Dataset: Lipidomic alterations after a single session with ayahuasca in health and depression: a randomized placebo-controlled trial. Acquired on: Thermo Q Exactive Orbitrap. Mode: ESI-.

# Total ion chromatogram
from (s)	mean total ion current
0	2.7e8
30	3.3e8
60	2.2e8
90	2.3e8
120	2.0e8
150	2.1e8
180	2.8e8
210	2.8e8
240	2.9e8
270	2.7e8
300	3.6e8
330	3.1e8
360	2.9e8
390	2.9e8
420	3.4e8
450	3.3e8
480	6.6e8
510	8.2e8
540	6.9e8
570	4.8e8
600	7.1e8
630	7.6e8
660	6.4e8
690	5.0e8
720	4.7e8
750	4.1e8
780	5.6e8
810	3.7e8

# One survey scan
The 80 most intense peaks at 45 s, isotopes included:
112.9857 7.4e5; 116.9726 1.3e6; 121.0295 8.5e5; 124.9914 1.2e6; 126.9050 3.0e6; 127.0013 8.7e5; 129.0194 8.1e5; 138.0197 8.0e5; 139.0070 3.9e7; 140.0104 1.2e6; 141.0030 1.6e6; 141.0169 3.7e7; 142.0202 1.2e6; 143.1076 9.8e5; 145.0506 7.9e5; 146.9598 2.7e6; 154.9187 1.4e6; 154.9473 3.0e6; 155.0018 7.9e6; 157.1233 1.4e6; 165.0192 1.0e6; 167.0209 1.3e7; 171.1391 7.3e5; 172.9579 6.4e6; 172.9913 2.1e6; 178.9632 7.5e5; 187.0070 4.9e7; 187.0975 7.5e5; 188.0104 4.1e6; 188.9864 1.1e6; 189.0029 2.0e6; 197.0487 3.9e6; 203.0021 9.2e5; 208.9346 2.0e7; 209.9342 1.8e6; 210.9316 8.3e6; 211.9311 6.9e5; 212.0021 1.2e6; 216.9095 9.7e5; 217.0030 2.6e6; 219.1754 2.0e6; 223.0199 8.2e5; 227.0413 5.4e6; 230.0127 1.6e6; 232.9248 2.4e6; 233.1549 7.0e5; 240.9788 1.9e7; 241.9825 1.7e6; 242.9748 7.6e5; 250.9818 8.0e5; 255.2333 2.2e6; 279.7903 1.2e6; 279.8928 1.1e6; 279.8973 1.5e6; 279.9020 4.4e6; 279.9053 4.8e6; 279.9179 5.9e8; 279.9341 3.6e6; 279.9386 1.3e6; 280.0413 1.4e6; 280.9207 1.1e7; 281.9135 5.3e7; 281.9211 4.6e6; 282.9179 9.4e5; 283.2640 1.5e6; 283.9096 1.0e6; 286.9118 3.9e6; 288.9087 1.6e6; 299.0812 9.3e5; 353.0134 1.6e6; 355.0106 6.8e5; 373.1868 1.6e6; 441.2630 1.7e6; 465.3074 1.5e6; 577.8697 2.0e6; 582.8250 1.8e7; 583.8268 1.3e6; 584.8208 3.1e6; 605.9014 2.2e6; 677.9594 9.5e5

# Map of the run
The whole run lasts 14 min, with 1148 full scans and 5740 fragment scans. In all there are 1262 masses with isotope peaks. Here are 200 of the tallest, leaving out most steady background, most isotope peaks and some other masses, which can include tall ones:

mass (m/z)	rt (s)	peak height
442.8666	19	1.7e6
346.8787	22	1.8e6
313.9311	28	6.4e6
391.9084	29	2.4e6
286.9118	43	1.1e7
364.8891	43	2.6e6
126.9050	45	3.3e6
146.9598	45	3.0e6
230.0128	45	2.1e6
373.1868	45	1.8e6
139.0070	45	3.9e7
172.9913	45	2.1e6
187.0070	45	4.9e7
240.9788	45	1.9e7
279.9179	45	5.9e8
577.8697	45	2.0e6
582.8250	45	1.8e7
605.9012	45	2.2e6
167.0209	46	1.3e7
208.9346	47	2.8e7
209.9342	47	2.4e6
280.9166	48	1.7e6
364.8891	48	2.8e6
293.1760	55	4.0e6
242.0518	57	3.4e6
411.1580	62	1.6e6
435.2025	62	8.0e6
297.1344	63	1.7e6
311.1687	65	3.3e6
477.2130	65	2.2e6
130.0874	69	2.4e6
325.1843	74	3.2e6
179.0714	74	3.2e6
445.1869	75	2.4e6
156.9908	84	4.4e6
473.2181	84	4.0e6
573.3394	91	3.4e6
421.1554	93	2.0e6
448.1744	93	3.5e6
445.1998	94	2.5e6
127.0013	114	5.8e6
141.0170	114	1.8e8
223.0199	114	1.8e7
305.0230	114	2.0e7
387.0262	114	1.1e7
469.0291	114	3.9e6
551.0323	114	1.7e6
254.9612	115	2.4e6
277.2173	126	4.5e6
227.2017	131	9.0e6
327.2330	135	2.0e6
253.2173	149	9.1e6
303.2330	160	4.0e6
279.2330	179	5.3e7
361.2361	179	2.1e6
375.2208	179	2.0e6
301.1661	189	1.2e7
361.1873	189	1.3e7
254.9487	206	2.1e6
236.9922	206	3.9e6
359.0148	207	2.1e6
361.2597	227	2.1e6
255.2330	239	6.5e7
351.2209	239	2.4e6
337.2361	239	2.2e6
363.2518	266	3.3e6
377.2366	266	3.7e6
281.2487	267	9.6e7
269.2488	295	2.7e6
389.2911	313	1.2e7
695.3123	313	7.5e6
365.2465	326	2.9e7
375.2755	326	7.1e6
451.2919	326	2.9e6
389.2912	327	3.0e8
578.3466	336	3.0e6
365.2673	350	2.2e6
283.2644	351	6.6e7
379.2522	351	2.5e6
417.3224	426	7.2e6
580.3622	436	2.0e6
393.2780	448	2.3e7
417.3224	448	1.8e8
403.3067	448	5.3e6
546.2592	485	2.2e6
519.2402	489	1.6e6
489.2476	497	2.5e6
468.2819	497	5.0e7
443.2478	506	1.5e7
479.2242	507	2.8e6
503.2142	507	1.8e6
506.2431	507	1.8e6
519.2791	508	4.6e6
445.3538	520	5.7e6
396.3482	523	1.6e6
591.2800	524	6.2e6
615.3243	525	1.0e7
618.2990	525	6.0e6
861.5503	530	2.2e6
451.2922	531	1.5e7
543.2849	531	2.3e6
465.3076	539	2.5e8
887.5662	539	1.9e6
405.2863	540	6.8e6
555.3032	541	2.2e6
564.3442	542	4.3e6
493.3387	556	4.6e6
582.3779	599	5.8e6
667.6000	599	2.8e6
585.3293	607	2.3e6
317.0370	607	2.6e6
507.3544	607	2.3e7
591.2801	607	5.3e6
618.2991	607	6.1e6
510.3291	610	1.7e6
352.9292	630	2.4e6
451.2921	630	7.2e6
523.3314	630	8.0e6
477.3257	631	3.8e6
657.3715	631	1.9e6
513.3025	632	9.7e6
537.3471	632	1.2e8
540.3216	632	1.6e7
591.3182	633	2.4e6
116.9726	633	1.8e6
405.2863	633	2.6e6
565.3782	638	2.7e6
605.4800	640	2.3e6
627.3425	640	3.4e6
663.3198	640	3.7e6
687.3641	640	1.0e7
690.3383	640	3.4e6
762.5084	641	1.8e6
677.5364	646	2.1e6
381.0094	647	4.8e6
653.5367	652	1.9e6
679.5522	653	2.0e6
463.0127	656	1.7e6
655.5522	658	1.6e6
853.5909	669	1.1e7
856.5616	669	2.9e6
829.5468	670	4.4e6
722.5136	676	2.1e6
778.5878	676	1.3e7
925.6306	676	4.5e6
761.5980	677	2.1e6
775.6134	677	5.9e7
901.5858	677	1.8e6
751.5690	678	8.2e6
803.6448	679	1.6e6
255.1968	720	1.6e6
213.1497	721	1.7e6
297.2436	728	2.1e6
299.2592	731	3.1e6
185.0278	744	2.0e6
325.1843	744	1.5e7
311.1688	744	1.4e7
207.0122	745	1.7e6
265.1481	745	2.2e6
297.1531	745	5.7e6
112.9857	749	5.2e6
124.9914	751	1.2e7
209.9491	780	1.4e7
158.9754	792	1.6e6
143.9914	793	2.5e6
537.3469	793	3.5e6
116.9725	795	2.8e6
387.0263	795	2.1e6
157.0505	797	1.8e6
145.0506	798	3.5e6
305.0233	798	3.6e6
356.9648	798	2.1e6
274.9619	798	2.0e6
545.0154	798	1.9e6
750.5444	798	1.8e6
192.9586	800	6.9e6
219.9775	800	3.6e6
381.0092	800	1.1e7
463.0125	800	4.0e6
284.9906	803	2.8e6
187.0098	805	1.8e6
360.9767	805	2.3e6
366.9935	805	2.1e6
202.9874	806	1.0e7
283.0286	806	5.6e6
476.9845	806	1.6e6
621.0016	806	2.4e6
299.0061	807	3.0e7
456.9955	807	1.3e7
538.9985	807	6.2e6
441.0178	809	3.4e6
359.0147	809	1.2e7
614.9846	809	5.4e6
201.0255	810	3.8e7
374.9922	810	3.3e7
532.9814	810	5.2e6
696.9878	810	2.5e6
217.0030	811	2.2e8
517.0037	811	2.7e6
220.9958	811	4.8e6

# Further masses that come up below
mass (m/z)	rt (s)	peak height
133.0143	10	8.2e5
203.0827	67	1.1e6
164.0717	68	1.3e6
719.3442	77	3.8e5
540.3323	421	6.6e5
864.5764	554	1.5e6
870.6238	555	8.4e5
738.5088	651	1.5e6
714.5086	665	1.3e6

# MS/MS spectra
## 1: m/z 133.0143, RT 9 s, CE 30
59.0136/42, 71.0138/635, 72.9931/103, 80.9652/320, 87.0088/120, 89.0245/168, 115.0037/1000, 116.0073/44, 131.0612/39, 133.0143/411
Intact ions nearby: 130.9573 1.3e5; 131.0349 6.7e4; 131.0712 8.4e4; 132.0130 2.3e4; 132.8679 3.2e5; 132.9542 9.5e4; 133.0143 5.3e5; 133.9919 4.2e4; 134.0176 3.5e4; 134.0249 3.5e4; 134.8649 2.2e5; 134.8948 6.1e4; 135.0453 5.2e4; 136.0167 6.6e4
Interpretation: Putatively Malic acid (C4H6O5, [M-H]-): O=C(O)CC(O)C(=O)O. Compound class: Hydroxy acids and derivatives.

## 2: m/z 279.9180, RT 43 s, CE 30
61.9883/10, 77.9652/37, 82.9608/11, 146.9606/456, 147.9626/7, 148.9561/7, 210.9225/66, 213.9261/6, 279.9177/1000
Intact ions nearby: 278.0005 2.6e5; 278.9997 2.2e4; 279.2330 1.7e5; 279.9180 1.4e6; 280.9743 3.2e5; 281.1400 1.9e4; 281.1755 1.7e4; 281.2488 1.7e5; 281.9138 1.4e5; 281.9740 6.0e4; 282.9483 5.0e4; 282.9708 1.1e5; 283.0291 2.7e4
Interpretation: [M-H]- of 1,1,1-Trifluoro-N-((trifluoromethyl)sulfonyl)methanesulfonamide (C2HF6NO4S2); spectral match. O=S(=O)(NS(=O)(=O)C(F)(F)F)C(F)(F)F

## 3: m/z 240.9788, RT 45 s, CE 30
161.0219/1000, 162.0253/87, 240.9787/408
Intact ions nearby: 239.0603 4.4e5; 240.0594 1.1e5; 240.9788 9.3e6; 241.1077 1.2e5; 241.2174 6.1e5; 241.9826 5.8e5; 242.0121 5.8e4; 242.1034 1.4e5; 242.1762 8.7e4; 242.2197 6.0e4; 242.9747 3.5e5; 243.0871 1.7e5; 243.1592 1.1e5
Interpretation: [M-H+HCOONa]- of C6H6O4S; best candidate, uncertain: Phenylsulfate, O=S(=O)(O)Oc1ccccc1. This ion alone may not settle the call. Confidence 0.59.

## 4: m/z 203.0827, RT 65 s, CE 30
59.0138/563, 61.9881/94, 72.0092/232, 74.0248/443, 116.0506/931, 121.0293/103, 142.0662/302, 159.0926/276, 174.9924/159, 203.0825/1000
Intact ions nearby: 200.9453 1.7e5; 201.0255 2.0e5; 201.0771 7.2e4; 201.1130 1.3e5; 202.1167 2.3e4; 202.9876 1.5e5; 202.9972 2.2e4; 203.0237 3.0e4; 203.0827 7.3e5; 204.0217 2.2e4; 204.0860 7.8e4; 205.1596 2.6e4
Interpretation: Tentative: Tryptophan (C11H12N2O2, [M-H]-), c1cccc2[nH]cc(CC(N)C(=O)O)c12, or a close isomer.

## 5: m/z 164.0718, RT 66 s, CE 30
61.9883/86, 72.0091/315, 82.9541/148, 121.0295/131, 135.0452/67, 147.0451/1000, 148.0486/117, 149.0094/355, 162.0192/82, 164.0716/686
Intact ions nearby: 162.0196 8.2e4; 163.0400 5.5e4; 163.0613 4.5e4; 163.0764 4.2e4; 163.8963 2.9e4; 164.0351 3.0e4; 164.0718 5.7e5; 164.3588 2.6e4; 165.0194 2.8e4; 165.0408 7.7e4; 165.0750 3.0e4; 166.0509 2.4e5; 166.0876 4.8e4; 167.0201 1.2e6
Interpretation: Likely Phenylalanine, NC(Cc1ccccc1)C(=O)O (C9H11NO2, [M-H]-). Confidence 0.88. Class: Carboxylic acids and derivatives.
Candidates for C9H11NO2 [M-H]-, with the chance of each: Phenylalanine, NC(Cc1ccccc1)C(=O)O: 0.88 | other: 0.12

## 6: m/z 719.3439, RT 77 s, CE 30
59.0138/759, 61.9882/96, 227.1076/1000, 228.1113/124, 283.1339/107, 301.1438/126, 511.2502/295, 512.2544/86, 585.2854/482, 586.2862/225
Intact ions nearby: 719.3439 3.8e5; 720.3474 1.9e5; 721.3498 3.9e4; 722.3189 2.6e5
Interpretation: [M+CH3COO]- of C39H48O9; best candidate, uncertain: CC(C)(c1ccc(OCC(O)CO)cc1)c1ccc(OCC(O)COc2ccc(C(C)(C)c3ccc(OCC(O)CO)cc3)cc2)cc1. Confidence 0.56.
Candidates for C39H48O9 [M+CH3COO]-, with the chance of each: CC(C)(c1ccc(OCC(O)CO)cc1)c1ccc(OCC(O)COc2ccc(C(C)(C)c3ccc(OCC(O)CO)cc3)cc2)cc1: 0.56 | other: 0.44

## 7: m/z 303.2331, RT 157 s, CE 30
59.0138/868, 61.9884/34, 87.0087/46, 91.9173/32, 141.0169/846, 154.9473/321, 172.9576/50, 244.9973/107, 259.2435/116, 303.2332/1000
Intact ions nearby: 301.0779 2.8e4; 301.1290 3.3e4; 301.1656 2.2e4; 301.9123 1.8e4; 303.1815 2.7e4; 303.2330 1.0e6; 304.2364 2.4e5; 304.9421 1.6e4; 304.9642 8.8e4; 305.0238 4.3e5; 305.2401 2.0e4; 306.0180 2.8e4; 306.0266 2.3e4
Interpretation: Probably FA 20:4, C20H32O2, as [M-H]-.

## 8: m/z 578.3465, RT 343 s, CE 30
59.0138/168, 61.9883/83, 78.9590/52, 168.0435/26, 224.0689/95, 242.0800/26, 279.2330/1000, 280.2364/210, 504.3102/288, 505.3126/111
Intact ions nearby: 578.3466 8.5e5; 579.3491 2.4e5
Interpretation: Probably LPC 18:2, C26H50NO7P, as [M+CH3COO]-. Confidence 0.87.

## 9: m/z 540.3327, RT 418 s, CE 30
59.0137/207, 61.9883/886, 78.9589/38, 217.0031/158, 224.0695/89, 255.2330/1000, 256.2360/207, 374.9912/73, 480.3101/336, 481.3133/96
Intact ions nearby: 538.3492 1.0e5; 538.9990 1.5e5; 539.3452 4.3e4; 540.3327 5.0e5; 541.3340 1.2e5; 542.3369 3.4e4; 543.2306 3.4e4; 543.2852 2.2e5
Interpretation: Level 3: LPC 16:0 | C24H50NO7P | [M+HCOO]-.

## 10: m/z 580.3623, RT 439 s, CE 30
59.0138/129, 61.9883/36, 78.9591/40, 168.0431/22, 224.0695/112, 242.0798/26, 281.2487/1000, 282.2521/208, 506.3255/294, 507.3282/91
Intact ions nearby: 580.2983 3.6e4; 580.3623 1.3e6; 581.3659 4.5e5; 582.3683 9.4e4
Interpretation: Tentatively the lipid LPC 18:1 (C26H52NO7P, [M+CH3COO]-). Confidence 0.58.

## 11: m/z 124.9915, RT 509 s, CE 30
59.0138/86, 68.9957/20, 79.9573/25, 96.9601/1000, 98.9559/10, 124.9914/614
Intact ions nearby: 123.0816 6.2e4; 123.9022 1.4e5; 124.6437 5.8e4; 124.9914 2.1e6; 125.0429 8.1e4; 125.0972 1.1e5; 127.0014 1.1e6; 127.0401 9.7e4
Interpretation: Likely Ethyl sulfate, CCOS(=O)(=O)O (C2H6O4S, [M-H]-). Confidence 0.88. Class: Organic sulfuric acids and derivatives.
Candidates for C2H6O4S [M-H]-, with the chance of each: Ethyl sulfate, CCOS(=O)(=O)O: 0.88 | other: 0.12

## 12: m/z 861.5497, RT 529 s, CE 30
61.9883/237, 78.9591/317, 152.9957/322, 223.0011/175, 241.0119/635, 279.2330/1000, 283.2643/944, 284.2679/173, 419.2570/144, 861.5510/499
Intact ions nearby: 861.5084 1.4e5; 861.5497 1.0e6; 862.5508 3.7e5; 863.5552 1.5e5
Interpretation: Fragments are those of a phosphatidylinositol. Mass fits PI 18:0_18:2, C45H83O13P, as [M-H]-.

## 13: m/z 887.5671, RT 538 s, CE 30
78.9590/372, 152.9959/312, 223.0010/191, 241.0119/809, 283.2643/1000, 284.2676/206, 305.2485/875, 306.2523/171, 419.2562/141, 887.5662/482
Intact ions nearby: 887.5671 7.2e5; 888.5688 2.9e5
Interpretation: phosphatidylinositol; PI 18:0_20:3; C47H85O13P; [M-H]-. Double-bond positions are not determined.

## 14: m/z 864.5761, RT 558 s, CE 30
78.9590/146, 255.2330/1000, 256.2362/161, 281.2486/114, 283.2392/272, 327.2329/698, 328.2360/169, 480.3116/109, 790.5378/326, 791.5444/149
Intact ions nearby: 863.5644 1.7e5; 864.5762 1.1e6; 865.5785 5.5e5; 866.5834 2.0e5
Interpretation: PC 16:0_22:6, C46H80NO8P, [M+CH3COO]-; phosphatidylcholine by its class-specific fragments.

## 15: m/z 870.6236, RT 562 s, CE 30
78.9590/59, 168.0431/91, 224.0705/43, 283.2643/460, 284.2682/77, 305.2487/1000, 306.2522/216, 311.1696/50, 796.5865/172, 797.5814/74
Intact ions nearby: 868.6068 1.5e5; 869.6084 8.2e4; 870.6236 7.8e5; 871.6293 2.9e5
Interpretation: [M+CH3COO]- of PC 18:0_20:3, C46H86NO8P (rule-based lipid annotation).

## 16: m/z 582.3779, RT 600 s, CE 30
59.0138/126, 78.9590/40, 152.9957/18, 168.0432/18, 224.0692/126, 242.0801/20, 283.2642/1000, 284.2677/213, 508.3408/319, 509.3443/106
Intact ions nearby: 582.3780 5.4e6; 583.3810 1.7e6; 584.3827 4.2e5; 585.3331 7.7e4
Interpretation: C26H54NO7P, seen as [M+CH3COO]-: LPC 18:0. Branching and the place of the chain on the backbone are not determined. Class: lysophosphatidylcholine.

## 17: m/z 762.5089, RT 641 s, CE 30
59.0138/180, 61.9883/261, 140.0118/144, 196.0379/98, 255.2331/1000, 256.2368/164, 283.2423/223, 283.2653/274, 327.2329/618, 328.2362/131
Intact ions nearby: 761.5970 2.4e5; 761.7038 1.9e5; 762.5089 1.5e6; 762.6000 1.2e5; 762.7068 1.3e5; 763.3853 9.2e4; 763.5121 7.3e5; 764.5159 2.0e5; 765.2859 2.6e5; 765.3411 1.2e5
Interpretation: Lipid: PE 16:0_22:6 (C43H74NO8P, [M-H]-).

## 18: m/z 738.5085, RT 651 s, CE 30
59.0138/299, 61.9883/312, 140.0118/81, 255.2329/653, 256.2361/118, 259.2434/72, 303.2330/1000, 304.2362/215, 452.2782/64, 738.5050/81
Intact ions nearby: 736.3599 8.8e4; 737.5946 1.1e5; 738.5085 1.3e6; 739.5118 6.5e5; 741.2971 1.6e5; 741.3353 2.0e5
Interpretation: [M-H]- of PE 16:0_20:4, C41H74NO8P (rule-based lipid annotation). Double-bond positions are not determined.

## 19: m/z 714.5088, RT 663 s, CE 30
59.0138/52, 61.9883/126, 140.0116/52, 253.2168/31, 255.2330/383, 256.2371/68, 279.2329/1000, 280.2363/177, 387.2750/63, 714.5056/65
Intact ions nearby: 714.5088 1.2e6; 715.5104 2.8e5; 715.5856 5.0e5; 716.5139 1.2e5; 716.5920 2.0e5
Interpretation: The fragments point to phosphatidylethanolamine: PE 16:0_18:2, C39H74NO8P, [M-H]-.

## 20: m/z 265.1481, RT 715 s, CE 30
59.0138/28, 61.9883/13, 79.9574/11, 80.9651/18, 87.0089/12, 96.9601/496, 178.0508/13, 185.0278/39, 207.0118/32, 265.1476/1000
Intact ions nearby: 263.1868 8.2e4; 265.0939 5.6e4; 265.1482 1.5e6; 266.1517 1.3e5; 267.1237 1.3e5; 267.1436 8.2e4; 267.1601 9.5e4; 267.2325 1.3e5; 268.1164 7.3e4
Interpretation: [M-H]- of C12H26O4S; a weak lead is Dodecyl sulfate, CCCCCCCCCCCCOS(=O)(=O)O or something close to it. Confidence 0.65. Class: Organic sulfuric acids and derivatives.

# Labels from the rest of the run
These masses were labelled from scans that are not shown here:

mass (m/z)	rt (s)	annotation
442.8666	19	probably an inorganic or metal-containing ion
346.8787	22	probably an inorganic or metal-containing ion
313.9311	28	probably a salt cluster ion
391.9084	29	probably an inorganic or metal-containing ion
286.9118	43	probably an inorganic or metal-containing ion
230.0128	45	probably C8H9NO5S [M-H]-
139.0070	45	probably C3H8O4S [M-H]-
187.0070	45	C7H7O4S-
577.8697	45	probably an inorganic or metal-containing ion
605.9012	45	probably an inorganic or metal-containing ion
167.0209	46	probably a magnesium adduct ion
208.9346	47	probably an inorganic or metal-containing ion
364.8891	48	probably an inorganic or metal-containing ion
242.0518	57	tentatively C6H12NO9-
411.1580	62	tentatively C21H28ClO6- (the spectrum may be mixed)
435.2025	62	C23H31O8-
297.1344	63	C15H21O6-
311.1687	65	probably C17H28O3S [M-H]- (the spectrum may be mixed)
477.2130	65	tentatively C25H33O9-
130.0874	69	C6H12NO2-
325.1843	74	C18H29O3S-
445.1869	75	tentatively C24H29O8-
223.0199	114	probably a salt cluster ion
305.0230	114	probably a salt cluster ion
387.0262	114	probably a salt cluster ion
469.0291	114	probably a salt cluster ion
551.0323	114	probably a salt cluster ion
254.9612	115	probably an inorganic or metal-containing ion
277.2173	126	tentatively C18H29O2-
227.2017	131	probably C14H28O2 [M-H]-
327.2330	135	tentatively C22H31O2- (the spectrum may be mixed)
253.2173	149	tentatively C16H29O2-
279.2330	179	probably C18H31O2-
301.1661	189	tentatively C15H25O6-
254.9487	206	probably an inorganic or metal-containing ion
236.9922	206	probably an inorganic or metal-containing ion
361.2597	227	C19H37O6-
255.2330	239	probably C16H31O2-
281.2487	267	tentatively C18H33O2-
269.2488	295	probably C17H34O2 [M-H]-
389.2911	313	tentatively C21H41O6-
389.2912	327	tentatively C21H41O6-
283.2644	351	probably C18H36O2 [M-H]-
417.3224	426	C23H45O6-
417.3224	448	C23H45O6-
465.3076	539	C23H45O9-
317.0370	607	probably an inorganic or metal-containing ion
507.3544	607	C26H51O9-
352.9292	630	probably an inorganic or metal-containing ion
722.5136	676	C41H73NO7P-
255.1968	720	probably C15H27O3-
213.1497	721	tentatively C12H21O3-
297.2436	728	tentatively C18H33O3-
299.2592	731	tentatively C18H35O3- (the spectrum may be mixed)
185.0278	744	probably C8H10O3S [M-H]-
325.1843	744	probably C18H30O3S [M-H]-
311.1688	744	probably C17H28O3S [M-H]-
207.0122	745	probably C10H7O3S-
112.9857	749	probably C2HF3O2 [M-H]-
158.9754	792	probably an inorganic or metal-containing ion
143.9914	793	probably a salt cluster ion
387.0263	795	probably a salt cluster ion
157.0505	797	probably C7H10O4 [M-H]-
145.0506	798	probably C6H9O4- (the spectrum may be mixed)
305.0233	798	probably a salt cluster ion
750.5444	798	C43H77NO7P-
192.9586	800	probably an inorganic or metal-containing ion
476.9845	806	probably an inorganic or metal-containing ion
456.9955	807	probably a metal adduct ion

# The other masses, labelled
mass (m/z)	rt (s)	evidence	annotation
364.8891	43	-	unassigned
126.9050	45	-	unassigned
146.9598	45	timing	probably an in-source fragment of the molecule that gives 279.9179 (C2HF6NO4S2), usually a lab contaminant
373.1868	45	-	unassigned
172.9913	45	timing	probably [M-H]- of the molecule that gives 240.9788 (tentatively Phenylsulfate)
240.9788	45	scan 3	tentatively Phenylsulfate, C6H6O4S [M-H+HCOONa]-
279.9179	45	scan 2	putatively 1,1,1-Trifluoro-N-((trifluoromethyl)sulfonyl)methanesulfonamide, C2HF6NO4S2 [M-H]-, usually a lab contaminant
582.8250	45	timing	probably [2M+Na-2H]- of the molecule that gives 279.9179 (C2HF6NO4S2), usually a lab contaminant
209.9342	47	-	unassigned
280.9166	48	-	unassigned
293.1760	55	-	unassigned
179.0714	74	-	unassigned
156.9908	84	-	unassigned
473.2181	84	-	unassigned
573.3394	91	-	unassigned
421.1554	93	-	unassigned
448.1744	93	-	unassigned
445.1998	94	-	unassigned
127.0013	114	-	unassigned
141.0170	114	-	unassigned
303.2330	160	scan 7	likely FA 20:4, C20H32O2 [M-H]-
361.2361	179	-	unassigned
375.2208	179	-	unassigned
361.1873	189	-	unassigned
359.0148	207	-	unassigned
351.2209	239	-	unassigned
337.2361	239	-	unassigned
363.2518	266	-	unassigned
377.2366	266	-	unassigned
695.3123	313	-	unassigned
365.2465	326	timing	probably [M+Cl]- of the molecule that gives 389.2912 (tentatively C19H38O4)
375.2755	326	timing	probably [M+HCOO]- of the molecule that gives 389.2912 (tentatively C19H38O4)
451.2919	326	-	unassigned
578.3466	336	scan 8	likely LPC 18:2, C26H50NO7P [M+CH3COO]-
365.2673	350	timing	probably [M-H+CH3COONa]- of the molecule that gives 283.2644 (C18H36O2)
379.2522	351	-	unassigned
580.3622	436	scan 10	tentatively LPC 18:1, C26H52NO7P [M+CH3COO]-
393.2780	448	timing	probably [M+Cl]- of the molecule that gives 417.3224 (C21H42O4)
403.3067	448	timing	probably [M+HCOO]- of the molecule that gives 417.3224 (C21H42O4)
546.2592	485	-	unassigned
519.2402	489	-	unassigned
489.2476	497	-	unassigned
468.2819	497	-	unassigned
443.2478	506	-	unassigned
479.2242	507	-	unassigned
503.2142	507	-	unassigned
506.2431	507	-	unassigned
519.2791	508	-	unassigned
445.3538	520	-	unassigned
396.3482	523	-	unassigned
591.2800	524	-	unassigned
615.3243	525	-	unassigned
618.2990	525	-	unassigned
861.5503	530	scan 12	PI 18:0_18:2, C45H83O13P [M-H]-
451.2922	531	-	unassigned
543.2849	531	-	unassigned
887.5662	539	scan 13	PI 18:0_20:3, C47H85O13P [M-H]-
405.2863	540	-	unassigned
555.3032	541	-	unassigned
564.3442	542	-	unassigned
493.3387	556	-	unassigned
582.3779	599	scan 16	putatively LPC 18:0, C26H54NO7P [M+CH3COO]-
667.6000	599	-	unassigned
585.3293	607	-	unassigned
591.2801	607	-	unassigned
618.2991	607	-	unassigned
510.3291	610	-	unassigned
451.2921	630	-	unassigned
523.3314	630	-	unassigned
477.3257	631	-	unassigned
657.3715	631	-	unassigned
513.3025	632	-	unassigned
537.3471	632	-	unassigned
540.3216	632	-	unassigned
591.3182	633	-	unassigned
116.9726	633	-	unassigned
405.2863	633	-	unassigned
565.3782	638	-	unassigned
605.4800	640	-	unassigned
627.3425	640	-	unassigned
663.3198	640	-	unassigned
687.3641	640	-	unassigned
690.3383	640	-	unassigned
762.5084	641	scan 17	PE 16:0_22:6, C43H74NO8P [M-H]-
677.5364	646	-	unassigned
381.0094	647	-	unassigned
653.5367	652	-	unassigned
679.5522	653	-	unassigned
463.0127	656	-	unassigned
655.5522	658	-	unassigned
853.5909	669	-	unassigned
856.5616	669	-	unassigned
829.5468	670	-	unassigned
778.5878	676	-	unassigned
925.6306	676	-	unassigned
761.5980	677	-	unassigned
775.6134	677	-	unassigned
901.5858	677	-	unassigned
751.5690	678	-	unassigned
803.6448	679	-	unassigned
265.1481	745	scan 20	tentatively Dodecyl sulfate or an isomer, C12H26O4S [M-H]-, usually a lab contaminant
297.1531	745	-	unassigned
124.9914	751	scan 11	likely Ethyl sulfate, C2H6O4S [M-H]-
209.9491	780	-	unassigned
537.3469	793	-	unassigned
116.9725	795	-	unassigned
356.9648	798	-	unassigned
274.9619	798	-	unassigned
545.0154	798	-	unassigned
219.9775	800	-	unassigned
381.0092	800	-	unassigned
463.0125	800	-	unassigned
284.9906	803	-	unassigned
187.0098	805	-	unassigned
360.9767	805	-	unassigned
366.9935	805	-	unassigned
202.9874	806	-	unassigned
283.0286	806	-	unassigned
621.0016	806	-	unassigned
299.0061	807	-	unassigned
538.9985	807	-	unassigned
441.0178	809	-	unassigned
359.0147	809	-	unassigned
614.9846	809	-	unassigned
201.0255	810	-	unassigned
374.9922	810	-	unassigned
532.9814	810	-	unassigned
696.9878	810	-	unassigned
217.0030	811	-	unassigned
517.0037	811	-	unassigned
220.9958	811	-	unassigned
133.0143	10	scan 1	putatively Malic acid, C4H6O5 [M-H]-
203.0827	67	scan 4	tentatively Tryptophan or an isomer, C11H12N2O2 [M-H]-
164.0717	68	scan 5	likely Phenylalanine, C9H11NO2 [M-H]-
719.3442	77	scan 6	tentatively CC(C)(c1ccc(OCC(O)CO)cc1)c1ccc(OCC(O)COc2ccc(C(C)(C)c3ccc(OCC(O)CO)cc3)cc2)cc1, C39H48O9 [M+CH3COO]-, usually a lab contaminant
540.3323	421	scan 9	LPC 16:0, C24H50NO7P [M+HCOO]-
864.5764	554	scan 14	PC 16:0_22:6, C46H80NO8P [M+CH3COO]-
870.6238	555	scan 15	PC 18:0_20:3, C46H86NO8P [M+CH3COO]-
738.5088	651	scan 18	PE 16:0_20:4, C41H74NO8P [M-H]-
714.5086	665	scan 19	PE 16:0_18:2, C39H74NO8P [M-H]-

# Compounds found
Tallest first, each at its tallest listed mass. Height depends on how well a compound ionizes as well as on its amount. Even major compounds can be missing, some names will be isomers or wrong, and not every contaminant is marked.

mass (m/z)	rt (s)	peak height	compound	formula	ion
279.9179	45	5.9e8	putatively 1,1,1-Trifluoro-N-((trifluoromethyl)sulfonyl)methanesulfonamide, usually a lab contaminant	C2HF6NO4S2	[M-H]-
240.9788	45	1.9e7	tentatively Phenylsulfate	C6H6O4S	[M-H+HCOONa]-
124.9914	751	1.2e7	likely Ethyl sulfate	C2H6O4S	[M-H]-
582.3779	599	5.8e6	putatively LPC 18:0	C26H54NO7P	[M+CH3COO]-
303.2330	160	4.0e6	likely FA 20:4	C20H32O2	[M-H]-
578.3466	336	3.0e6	likely LPC 18:2	C26H50NO7P	[M+CH3COO]-
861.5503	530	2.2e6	PI 18:0_18:2	C45H83O13P	[M-H]-
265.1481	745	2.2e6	tentatively Dodecyl sulfate or an isomer, usually a lab contaminant	C12H26O4S	[M-H]-
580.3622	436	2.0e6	tentatively LPC 18:1	C26H52NO7P	[M+CH3COO]-
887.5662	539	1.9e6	PI 18:0_20:3	C47H85O13P	[M-H]-
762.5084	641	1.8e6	PE 16:0_22:6	C43H74NO8P	[M-H]-
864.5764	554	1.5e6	PC 16:0_22:6	C46H80NO8P	[M+CH3COO]-
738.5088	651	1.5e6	PE 16:0_20:4	C41H74NO8P	[M-H]-
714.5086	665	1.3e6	PE 16:0_18:2	C39H74NO8P	[M-H]-
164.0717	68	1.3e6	likely Phenylalanine	C9H11NO2	[M-H]-
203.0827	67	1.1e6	tentatively Tryptophan or an isomer	C11H12N2O2	[M-H]-
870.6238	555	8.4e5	PC 18:0_20:3	C46H86NO8P	[M+CH3COO]-
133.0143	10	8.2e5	putatively Malic acid	C4H6O5	[M-H]-
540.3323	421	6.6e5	LPC 16:0	C24H50NO7P	[M+HCOO]-
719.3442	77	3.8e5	tentatively CC(C)(c1ccc(OCC(O)CO)cc1)c1ccc(OCC(O)COc2ccc(C(C)(C)c3ccc(OCC(O)CO)cc3)cc2)cc1, usually a lab contaminant	C39H48O9	[M+CH3COO]-